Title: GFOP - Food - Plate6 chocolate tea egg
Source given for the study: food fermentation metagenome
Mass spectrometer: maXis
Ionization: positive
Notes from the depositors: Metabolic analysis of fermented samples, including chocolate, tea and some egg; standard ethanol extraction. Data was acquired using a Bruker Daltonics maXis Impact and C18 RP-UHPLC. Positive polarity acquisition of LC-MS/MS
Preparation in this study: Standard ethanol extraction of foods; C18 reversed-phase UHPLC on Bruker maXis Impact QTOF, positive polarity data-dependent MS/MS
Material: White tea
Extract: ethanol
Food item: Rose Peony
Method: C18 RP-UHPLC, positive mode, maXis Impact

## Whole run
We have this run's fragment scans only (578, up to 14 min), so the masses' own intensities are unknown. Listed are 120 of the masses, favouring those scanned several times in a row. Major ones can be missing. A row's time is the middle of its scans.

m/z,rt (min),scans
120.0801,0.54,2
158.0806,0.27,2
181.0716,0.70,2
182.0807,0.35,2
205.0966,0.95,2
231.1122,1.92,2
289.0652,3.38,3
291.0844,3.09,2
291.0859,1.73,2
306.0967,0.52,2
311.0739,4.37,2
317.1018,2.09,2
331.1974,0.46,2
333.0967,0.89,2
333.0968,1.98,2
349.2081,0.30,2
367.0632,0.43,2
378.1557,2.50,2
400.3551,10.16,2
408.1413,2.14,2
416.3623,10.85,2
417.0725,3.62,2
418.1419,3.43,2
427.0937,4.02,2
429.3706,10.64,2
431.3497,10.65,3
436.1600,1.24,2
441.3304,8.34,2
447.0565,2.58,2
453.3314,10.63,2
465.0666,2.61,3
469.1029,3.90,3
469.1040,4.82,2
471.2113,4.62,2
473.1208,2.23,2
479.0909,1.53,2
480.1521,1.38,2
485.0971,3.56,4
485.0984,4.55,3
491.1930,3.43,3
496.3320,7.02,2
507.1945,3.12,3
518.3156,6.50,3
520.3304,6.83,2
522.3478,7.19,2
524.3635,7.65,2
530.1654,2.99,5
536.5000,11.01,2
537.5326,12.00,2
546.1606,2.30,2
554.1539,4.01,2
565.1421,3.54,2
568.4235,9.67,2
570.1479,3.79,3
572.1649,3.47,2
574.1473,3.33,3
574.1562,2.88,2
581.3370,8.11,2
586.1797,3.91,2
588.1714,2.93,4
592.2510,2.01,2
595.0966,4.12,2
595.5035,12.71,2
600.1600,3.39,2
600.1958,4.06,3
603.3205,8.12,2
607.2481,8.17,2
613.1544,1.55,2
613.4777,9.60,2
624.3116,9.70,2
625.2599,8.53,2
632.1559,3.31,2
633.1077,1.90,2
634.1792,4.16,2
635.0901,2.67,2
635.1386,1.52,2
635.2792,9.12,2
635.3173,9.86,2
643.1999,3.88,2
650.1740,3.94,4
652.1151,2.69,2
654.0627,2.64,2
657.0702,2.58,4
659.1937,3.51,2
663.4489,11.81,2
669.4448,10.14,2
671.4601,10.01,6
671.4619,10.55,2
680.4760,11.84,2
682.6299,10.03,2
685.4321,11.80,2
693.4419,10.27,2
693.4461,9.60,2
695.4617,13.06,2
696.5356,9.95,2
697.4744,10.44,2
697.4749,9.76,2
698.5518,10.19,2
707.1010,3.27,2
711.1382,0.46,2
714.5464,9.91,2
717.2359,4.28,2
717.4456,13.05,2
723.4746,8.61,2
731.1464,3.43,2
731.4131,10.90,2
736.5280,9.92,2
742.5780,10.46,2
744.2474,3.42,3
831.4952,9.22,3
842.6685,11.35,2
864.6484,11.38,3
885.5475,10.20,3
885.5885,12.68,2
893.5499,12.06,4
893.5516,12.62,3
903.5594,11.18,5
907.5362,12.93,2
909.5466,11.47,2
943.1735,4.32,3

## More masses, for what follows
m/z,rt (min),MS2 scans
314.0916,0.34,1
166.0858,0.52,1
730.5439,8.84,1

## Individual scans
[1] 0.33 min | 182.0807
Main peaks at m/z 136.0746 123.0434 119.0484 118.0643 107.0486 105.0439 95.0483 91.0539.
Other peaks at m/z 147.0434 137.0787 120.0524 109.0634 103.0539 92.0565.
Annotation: Tyrosine, C9H11NO3, [M+H]+, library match (level 2). SMILES NC(Cc1ccc(O)cc1)C(=O)O.
Peaks: 147.0434 C9H7O2+ (H2O + NH3 lost); 136.0746 C8H10NO+ tyrosine immonium; 123.0434 C7H7O2+ (C2H5NO lost); 119.0484 C8H7O+ (CH5NO2 lost); 118.0643 C8H8N+ (CH2O2 + H2O lost); 109.0634 C7H9O+ (piece *Cc1ccc(O)cc1); 107.0486 C7H7O+ hydroxybenzyl; 103.0539 C8H7+ (CH5NO3 lost); 95.0483 C6H7O+ (piece *c1ccc(O)cc1); 91.0539 C7H7+ benzyl/tropylium

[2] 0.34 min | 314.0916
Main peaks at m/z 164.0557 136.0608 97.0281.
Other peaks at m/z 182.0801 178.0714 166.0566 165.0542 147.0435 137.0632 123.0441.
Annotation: 5'-Deoxy-5'-(methylsulfinyl)adenosine, C11H15N5O4S, [M+H]+, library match (level 2). SMILES CS(=O)CC1OC(n2cnc3c(N)ncnc32)C(O)C1O.
Peaks: 178.0714 C7H8N5O+ (C4H8O3S lost); 164.0557 C6H6N5O+ (C5H10O3S lost); 136.0608 C5H6N5+ protonated adenine; 97.0281 C5H5O2+

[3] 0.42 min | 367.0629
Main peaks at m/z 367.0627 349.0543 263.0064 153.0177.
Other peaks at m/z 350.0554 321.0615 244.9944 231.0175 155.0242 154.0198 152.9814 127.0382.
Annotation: Tentatively Theogallin, O=C(OC1CC(O)(C(=O)O)CC(O)C1O)c1cc(O)c(O)c(O)c1 (C14H16O10, [M+Na]+). A better scan would help confirm this. Estimated probability 0.68.
Structure candidates for C14H16O10 [M+Na]+, most likely first: 0.68 Theogallin, O=C(OC1CC(O)(C(=O)O)CC(O)C1O)c1cc(O)c(O)c(O)c1; 0.12 4-O-Galloylquinic acid, O=C(OC1C(O)CC(O)(C(=O)O)CC1O)c1cc(O)c(O)c(O)c1; 0.03 O=C(O)C1(O)CC(O)C(O)C(O)(C(=O)c2cc(O)c(O)c(O)c2)C1; 0.03 O=C(OC1(C(=O)O)CC(O)C(O)C(O)C1)c1cc(O)c(O)c(O)c1; 0.14 not listed
Peaks: 367.0627 precursor; 153.0177 C7H5O4+; 127.0382 C6H7O3+

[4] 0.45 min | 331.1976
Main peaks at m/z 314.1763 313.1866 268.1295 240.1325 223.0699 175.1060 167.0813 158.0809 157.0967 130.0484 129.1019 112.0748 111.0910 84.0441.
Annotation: [M+H]+ of C14H26N4O5; a weak lead is CCNC(=O)CCC(N)C(=O)NC(CCC(=O)NCC)C(=O)O or something close to it. Estimated probability 0.51. Class: Carboxylic acids and derivatives.
Peaks: 313.1866 C14H25N4O4+ (H2O lost); 240.1325 C11H18N3O3+ (C3H9NO2 lost); 175.1060 C7H15N2O3+ (C7H12N2O2 lost); 167.0813 C8H11N2O2+ (C6H16N2O3 lost); 158.0809 C7H12NO3+ (C7H15N3O2 lost); 157.0967 C7H13N2O2+ (C7H14N2O3 lost); 130.0484 C5H8NO3+; 129.1019 C6H13N2O+; 112.0748 C6H10NO+; 111.0910 C6H11N2+; 84.0441 C4H6NO+

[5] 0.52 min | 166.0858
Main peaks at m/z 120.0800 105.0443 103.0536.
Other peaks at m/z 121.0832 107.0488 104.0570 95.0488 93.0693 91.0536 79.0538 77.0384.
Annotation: [M+H]+, C9H11NO2, c1cccc(CC(N)C(=O)O)c1, Phenylalanine [level 2]. Compound class: Organic acids and derivatives > Carboxylic acids and derivatives.
Peaks: 120.0800 C8H10N+ phenylalanine immonium; 103.0536 C8H7+ (CH5NO2 lost); 95.0488 C6H7O+ (C3H5NO lost); 93.0693 C7H9+ (piece *Cc1ccccc1); 91.0536 C7H7+ benzyl/tropylium; 79.0538 C6H7+ (piece *c1ccccc1)

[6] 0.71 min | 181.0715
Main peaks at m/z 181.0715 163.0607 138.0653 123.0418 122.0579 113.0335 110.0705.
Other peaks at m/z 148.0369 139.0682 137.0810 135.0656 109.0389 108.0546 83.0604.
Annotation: Level 2: Theobromine | C7H8N4O2 | [M+H]+ | c1(=O)[nH]c(=O)c2c(ncn2C)n1C. Belongs to Imidazopyrimidines.
Peaks: 181.0715 precursor; 163.0607 C7H7N4O+ (H2O lost); 138.0653 C6H8N3O+ (HNCO lost); 137.0810 C6H9N4+ (CO2 lost); 135.0656 C6H7N4+ (CH2O2 lost); 123.0418 C5H5N3O+•; 122.0579 C5H6N4+•; 113.0335 C4H5N2O2+ (C3H4N2 lost); 110.0705 C5H8N3+ (C2HNO2 lost); 109.0389 C5H5N2O+ (C2H4N2O lost); 108.0546 C5H6N3+ (C2H3NO2 lost); 83.0604 C4H7N2+ (C3H2N2O2 lost)

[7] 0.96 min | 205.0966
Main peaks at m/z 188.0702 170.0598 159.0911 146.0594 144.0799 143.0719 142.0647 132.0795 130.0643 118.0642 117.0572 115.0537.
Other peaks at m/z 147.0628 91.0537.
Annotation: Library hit: Tryptophan; C11H12N2O2; [M+H]+; NC(Cc1c[nH]c2ccccc12)C(=O)O. Compound class: Organoheterocyclic compounds / Indoles and derivatives.
Peaks: 188.0702 C11H10NO2+ (NH3 lost); 170.0598 C11H8NO+ (H2O + NH3 lost); 159.0911 C10H11N2+ tryptophan immonium; 146.0594 C9H8NO+ (C2H5NO lost); 144.0799 C10H10N+ (CH3NO2 lost); 143.0719 C10H9N+•; 142.0647 C10H8N+ (CH5NO2 lost); 132.0795 C9H10N+ (piece *Cc1c[nH]c2ccccc12); 130.0643 C9H8N+ indolylmethyl (quinolinium); 118.0642 C8H8N+ (piece *c1c[nH]c2ccccc12); 117.0572 C8H7N+•; 115.0537 C9H7+ (C2H6N2O2 lost); 91.0537 C7H7+ (C4H6N2O2 lost)

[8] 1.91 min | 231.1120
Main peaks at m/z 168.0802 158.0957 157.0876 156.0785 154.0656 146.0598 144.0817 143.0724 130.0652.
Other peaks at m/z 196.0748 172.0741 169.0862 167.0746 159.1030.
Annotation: [M+H]+ of Tetrahydroharman-3-carboxylic acid (C13H14N2O2); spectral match. CC1NC(C(=O)O)Cc2c1[nH]c1ccccc21. Compound class: Alkaloids and derivatives / Harmala alkaloids.
Peaks: 196.0748 C13H10NO+ (H2O + NH3 lost); 168.0802 C12H10N+ (CH5NO2 lost); 158.0957 C11H12N+ (C2H3NO2 lost); 157.0876 C11H11N+•; 146.0598 C9H8NO+ (C4H7NO lost); 143.0724 C10H9N+•; 130.0652 C9H8N+ indolylmethyl (quinolinium)

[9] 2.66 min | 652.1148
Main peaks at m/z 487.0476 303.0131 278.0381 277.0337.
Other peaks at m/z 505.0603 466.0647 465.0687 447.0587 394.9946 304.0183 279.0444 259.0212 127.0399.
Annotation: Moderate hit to Corilagin, O=C(OC1OC2COC(=O)c3cc(O)c(O)c(O)c3-c3c(cc(O)c(O)c3O)C(=O)OC(C2O)C1O)c1cc(O)c(O)c(O)c1; C27H22O18 as [M+NH4]+. The formula is firmer than the structure.
Peaks: 447.0587 C13H19O17+; 277.0337 C13H9O7+; 259.0212 C13H7O6+

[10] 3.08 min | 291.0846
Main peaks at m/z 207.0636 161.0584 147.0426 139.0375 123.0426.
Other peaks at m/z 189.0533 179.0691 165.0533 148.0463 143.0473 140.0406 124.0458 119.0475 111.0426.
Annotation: C15H14O6, seen as [M+H]+. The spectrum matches epicatechin, Oc1cc(O)c2c(c1)OC(c1ccc(O)c(O)c1)C(O)C2 (MSI level 2). Could also be 3`,4,4`,5,7-Pentahydroxyflavan (Oc1cc(O)c2c(c1)OC(c1ccc(O)c(O)c1)CC2O). Class: Phenylpropanoids and polyketides > Flavonoids.
Peaks: 207.0636 C11H11O4+ (C4H4O2 lost); 189.0533 C11H9O3+ (C4H6O3 lost); 179.0691 C10H11O3+ (C5H4O3 lost); 165.0533 C9H9O3+ (C6H6O3 lost); 161.0584 C10H9O2+ (C5H6O4 lost); 147.0426 C9H7O2+ (C6H8O4 lost); 139.0375 C7H7O3+ (C8H8O3 lost); 123.0426 C7H7O2+ (C8H8O4 lost); 119.0475 C8H7O+ (C7H8O5 lost); 111.0426 C6H7O2+ (C9H8O4 lost)

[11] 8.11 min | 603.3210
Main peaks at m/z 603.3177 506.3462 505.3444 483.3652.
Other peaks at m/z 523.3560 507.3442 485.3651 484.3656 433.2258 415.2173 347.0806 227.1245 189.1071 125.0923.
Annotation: Tentatively the lipid PA 25:1;O2 (C28H53O10P, [M+Na]+). Estimated probability 0.63.
Peaks: 603.3177 precursor; 523.3560 C28H52NaO7+ (HPO3 lost); 507.3442 C26H52O7P+ (C2HNaO3 lost); 505.3444 C28H50NaO6+ (H3PO4 lost); 483.3652 C26H52NaO6+ (C2HO4P lost); 415.2173 C19H37NaO6P+ (C9H16O4 lost); 227.1245 C10H20NaO4+; 125.0923 C6H14NaO+

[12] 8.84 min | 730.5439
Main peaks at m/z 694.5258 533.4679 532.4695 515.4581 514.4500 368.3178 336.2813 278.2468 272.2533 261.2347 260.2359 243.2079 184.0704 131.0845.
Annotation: Probably HexCer 34:2;O4, C40H75NO10, as [M+H]+. Estimated probability 0.80.
Peaks: 694.5258 C40H72NO8+ (2 H2O lost); 533.4679 C38H61O+; 532.4695 C34H62NO3+ (C6H14O7 lost); 336.2813 C25H36+•; 278.2468 C18H32NO+; 260.2359 C18H30N+; 243.2079 C18H27+; 131.0845 C10H11+

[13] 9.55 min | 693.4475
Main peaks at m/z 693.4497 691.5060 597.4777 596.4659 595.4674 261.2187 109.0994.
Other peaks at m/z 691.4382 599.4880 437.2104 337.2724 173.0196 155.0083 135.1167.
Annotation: Probably PA 36:6, C39H65O8P, as [M+H]+.

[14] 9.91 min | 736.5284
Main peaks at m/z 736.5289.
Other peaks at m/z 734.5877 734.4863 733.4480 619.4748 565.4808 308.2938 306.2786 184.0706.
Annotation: Level 3: PC O-34:6 | C42H74NO7P | [M+H]+.
Peaks: 736.5289 precursor; 308.2938 C20H38NO+; 306.2786 C20H36NO+

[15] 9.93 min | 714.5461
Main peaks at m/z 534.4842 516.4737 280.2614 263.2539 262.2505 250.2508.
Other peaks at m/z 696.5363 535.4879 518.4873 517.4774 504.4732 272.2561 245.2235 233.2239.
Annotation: Tentatively the lipid HexCer 34:2;O3 (C40H75NO9, [M+H]+). Estimated probability 0.53.
Peaks: 696.5363 C40H74NO8+ (H2O lost); 534.4842 C34H64NO3+ (C6H12O6 lost); 518.4873 C34H64NO2+ (C6H12O7 lost); 516.4737 C34H62NO2+ (C6H14O7 lost); 504.4732 C33H62NO2+; 280.2614 C18H34NO+; 272.2561 C16H34NO2+; 262.2505 C18H32N+; 250.2508 C17H32N+; 245.2235 C18H29+

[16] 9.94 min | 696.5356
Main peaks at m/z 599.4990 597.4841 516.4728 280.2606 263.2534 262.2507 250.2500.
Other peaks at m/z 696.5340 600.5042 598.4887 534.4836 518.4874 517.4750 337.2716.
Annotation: Elutes with scan 15, and together they fit one molecule, C40H75NO9, as [M+H]+ there and [M+H-H2O]+ here. From this scan alone: Tentatively the lipid HexCer 34:3;O2 (C40H73NO8, [M+H]+). Estimated probability 0.62.
Peaks: 696.5340 precursor; 599.4990 C39H67O4+; 597.4841 C39H65O4+; 534.4836 C34H64NO3+ (C6H10O5 lost); 518.4874 C34H64NO2+ (C6H10O6 lost); 516.4728 C34H62NO2+ (C6H12O6 lost); 337.2716 C21H37O3+; 280.2606 C18H34NO+; 262.2507 C18H32N+; 250.2500 C17H32N+

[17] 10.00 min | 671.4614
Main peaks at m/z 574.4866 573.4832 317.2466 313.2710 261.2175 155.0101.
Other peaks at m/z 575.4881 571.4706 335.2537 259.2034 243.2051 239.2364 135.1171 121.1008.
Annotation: C37H68O8P+; most likely C37H67O8P as [M+H]+. No structure assigned. Estimated probability 0.96. Class: Glycerophospholipids.
Peaks: 573.4832 C37H65O4+ (H3PO4 lost); 571.4706 C37H63O4+; 317.2466 C21H33O2+; 313.2710 C19H37O3+; 259.2034 C18H27O+; 239.2364 C16H31O+; 155.0101 C3H8O5P+; 135.1171 C10H15+; 121.1008 C9H13+

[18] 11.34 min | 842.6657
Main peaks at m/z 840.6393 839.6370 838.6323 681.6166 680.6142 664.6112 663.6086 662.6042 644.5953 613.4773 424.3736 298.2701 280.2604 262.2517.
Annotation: Tentatively the lipid HexCer 42:2;O4 (C48H91NO10, [M+H]+). Estimated probability 0.62.
Peaks: 681.6166 C46H81O3+; 680.6142 C42H82NO5+ (C6H10O5 lost); 662.6042 C42H80NO4+ (C6H12O6 lost); 644.5953 C42H78NO3+ (C6H14O7 lost); 424.3736 C26H50NO3+; 280.2604 C18H34NO+; 262.2517 C18H32N+

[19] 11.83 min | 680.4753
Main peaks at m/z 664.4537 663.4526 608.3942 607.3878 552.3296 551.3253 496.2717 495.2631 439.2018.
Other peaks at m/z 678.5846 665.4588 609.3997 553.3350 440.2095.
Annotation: Likely Tris(2,4-di-tert-butylphenyl)phosphate, CC(C)(C)c1ccc(OP(=O)(Oc2ccc(C(C)(C)C)cc2C(C)(C)C)Oc2ccc(C(C)(C)C)cc2C(C)(C)C)c(C(C)(C)C)c1 (C42H63O4P, [M+NH4]+). Estimated probability 0.80. Class: Organic phosphoric acids and derivatives.
Structure candidates for C42H63O4P [M+NH4]+, most likely first: 0.80 Tris(2,4-di-tert-butylphenyl)phosphate, CC(C)(C)c1ccc(OP(=O)(Oc2ccc(C(C)(C)C)cc2C(C)(C)C)Oc2ccc(C(C)(C)C)cc2C(C)(C)C)c(C(C)(C)C)c1; 0.20 not listed
Peaks: 663.4526 C42H64O4P+ (NH3 lost); 607.3878 C38H56O4P+ (C4H11N lost); 551.3253 C34H48O4P+ (C8H19N lost); 496.2717 C30H41O4P+•; 495.2631 C30H40O4P+ (C12H27N lost); 439.2018 C26H32O4P+

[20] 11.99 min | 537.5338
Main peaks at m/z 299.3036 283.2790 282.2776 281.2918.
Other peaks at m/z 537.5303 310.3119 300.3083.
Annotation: [M+H]+ of C34H68N2O2; a weak lead is N-[2-(hexadecanoylamino)ethyl]hexadecanamide, CCCCCCCCCCCCCCCC(=O)NCCNC(=O)CCCCCCCCCCCCCCC or something close to it. Estimated probability 0.68. Class: Fatty Acyls.
Peaks: 537.5303 precursor; 299.3036 C18H39N2O+; 282.2776 C18H36NO+; 281.2918 C18H37N2+

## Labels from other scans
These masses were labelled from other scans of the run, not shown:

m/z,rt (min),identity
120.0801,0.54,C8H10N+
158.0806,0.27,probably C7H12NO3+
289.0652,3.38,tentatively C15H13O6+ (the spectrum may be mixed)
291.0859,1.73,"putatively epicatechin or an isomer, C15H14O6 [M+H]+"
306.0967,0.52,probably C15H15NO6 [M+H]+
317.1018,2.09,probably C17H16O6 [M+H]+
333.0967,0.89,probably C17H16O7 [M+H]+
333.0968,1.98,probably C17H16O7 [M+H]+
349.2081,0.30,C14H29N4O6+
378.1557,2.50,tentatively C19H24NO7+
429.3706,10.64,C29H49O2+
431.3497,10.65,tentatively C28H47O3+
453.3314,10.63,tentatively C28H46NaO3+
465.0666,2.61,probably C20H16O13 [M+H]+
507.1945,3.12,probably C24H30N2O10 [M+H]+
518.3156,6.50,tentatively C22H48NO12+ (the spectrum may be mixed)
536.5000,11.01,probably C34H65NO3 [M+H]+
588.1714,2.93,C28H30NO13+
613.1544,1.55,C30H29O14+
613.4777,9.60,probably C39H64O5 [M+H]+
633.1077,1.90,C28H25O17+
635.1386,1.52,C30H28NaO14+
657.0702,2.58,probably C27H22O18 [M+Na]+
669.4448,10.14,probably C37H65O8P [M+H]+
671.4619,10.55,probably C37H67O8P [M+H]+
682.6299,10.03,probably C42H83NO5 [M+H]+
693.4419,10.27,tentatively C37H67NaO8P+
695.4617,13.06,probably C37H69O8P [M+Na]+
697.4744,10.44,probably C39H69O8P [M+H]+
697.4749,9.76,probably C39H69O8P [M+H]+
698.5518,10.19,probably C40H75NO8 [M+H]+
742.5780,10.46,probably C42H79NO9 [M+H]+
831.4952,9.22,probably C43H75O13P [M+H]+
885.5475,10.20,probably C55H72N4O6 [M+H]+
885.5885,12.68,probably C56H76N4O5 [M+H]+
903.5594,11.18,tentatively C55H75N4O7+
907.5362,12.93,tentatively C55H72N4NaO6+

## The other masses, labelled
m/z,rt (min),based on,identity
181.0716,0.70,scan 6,"putatively Theobromine, C7H8N4O2 [M+H]+"
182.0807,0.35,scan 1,"putatively Tyrosine, C9H11NO3 [M+H]+"
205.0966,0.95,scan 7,"putatively Tryptophan, C11H12N2O2 [M+H]+"
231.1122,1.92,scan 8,"putatively Tetrahydroharman-3-carboxylic acid, C13H14N2O2 [M+H]+"
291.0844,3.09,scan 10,"putatively epicatechin or an isomer, C15H14O6 [M+H]+"
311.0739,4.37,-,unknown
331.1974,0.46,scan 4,"tentatively CCNC(=O)CCC(N)C(=O)NC(CCC(=O)NCC)C(=O)O or an isomer, C14H26N4O5 [M+H]+"
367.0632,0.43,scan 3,"tentatively Theogallin, C14H16O10 [M+Na]+"
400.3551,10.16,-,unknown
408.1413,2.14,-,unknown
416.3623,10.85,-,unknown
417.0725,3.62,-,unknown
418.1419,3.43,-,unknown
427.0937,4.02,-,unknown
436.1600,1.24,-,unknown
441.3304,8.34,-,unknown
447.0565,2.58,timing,probably [M+H-H2O]+ of the molecule that gives 465.0666 (C20H16O13)
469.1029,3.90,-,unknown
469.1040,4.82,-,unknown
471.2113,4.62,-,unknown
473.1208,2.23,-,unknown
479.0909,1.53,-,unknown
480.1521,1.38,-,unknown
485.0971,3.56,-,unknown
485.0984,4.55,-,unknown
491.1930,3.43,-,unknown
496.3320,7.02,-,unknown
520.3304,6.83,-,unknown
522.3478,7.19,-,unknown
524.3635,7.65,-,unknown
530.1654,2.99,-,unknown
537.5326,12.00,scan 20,"tentatively N-[2-(hexadecanoylamino)ethyl]hexadecanamide or an isomer, C34H68N2O2 [M+H]+, usually a lab contaminant"
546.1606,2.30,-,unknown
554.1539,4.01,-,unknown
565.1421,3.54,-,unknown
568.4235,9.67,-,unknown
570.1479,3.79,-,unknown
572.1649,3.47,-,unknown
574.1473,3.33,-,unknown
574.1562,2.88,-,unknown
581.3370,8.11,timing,probably [M+H]+ of the molecule that gives 603.3205 (tentatively PA 25:1;O2)
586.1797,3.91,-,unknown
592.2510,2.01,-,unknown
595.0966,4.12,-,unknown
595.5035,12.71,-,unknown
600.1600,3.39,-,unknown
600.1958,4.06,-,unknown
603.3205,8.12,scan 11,"tentatively PA 25:1;O2, C28H53O10P [M+Na]+"
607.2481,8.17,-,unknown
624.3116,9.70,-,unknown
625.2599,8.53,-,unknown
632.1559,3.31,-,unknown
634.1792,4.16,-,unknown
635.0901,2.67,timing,probably [M+H]+ of the molecule that gives 652.1151 (tentatively Corilagin or an isomer)
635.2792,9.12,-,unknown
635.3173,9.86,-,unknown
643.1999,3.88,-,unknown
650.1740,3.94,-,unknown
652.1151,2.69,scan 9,"tentatively Corilagin or an isomer, C27H22O18 [M+NH4]+"
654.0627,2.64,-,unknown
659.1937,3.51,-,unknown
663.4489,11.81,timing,"probably [M+H]+ of the molecule that gives 680.4760 (likely Tris(2,4-di-tert-butylphenyl)phosphate), usually a lab contaminant"
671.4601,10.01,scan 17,probably C37H67O8P [M+H]+
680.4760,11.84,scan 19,"likely Tris(2,4-di-tert-butylphenyl)phosphate, C42H63O4P [M+NH4]+, usually a lab contaminant"
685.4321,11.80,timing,"probably [M+Na]+ of the molecule that gives 680.4760 (likely Tris(2,4-di-tert-butylphenyl)phosphate), usually a lab contaminant"
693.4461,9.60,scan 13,"likely PA 36:6, C39H65O8P [M+H]+"
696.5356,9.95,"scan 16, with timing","tentatively HexCer 34:3;O2, C40H73NO8 [M+H]+, though it may just be [M+H-H2O]+ of the molecule that gives 714.5464 (tentatively HexCer 34:2;O3)"
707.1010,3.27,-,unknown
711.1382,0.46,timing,probably [2M+Na]+ of the molecule that gives 367.0632 (tentatively Theogallin)
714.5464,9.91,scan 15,"tentatively HexCer 34:2;O3, C40H75NO9 [M+H]+"
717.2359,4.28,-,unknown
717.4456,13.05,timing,probably [M+2Na-H]+ of the molecule that gives 695.4617 (C37H69O8P)
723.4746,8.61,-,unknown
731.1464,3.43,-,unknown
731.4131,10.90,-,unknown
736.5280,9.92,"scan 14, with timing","PC O-34:6, C42H74NO7P [M+H]+, though it may just be [M+Na]+ of the molecule that gives 714.5464 (tentatively HexCer 34:2;O3)"
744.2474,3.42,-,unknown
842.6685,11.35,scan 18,"tentatively HexCer 42:2;O4, C48H91NO10 [M+H]+"
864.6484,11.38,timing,probably [M+Na]+ of the molecule that gives 842.6685 (tentatively HexCer 42:2;O4)
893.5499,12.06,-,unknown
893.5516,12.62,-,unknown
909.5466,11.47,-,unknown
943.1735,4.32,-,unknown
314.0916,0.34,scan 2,"putatively 5'-Deoxy-5'-(methylsulfinyl)adenosine, C11H15N5O4S [M+H]+"
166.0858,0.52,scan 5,"putatively Phenylalanine, C9H11NO2 [M+H]+"
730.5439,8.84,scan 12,"likely HexCer 34:2;O4, C40H75NO10 [M+H]+"

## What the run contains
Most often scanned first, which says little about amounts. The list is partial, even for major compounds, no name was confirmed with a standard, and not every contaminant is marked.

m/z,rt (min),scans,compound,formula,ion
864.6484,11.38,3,tentatively HexCer 42:2;O4,C48H91NO10,probably [M+Na]+
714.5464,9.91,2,tentatively HexCer 34:2;O3,C40H75NO9,[M+H]+
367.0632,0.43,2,tentatively Theogallin,C14H16O10,[M+Na]+
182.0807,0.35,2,putatively Tyrosine,C9H11NO3,[M+H]+
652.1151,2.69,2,tentatively Corilagin or an isomer,C27H22O18,[M+NH4]+
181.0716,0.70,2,putatively Theobromine,C7H8N4O2,[M+H]+
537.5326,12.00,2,"tentatively N-[2-(hexadecanoylamino)ethyl]hexadecanamide or an isomer, usually a lab contaminant",C34H68N2O2,[M+H]+
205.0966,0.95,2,putatively Tryptophan,C11H12N2O2,[M+H]+
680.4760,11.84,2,"likely Tris(2,4-di-tert-butylphenyl)phosphate, usually a lab contaminant",C42H63O4P,[M+NH4]+
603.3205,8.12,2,tentatively PA 25:1;O2,C28H53O10P,[M+Na]+
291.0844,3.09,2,putatively epicatechin or an isomer,C15H14O6,[M+H]+
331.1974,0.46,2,tentatively CCNC(=O)CCC(N)C(=O)NC(CCC(=O)NCC)C(=O)O or an isomer,C14H26N4O5,[M+H]+
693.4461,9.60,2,likely PA 36:6,C39H65O8P,[M+H]+
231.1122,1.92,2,putatively Tetrahydroharman-3-carboxylic acid,C13H14N2O2,[M+H]+
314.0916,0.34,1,putatively 5'-Deoxy-5'-(methylsulfinyl)adenosine,C11H15N5O4S,[M+H]+
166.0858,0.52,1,putatively Phenylalanine,C9H11NO2,[M+H]+
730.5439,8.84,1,likely HexCer 34:2;O4,C40H75NO10,[M+H]+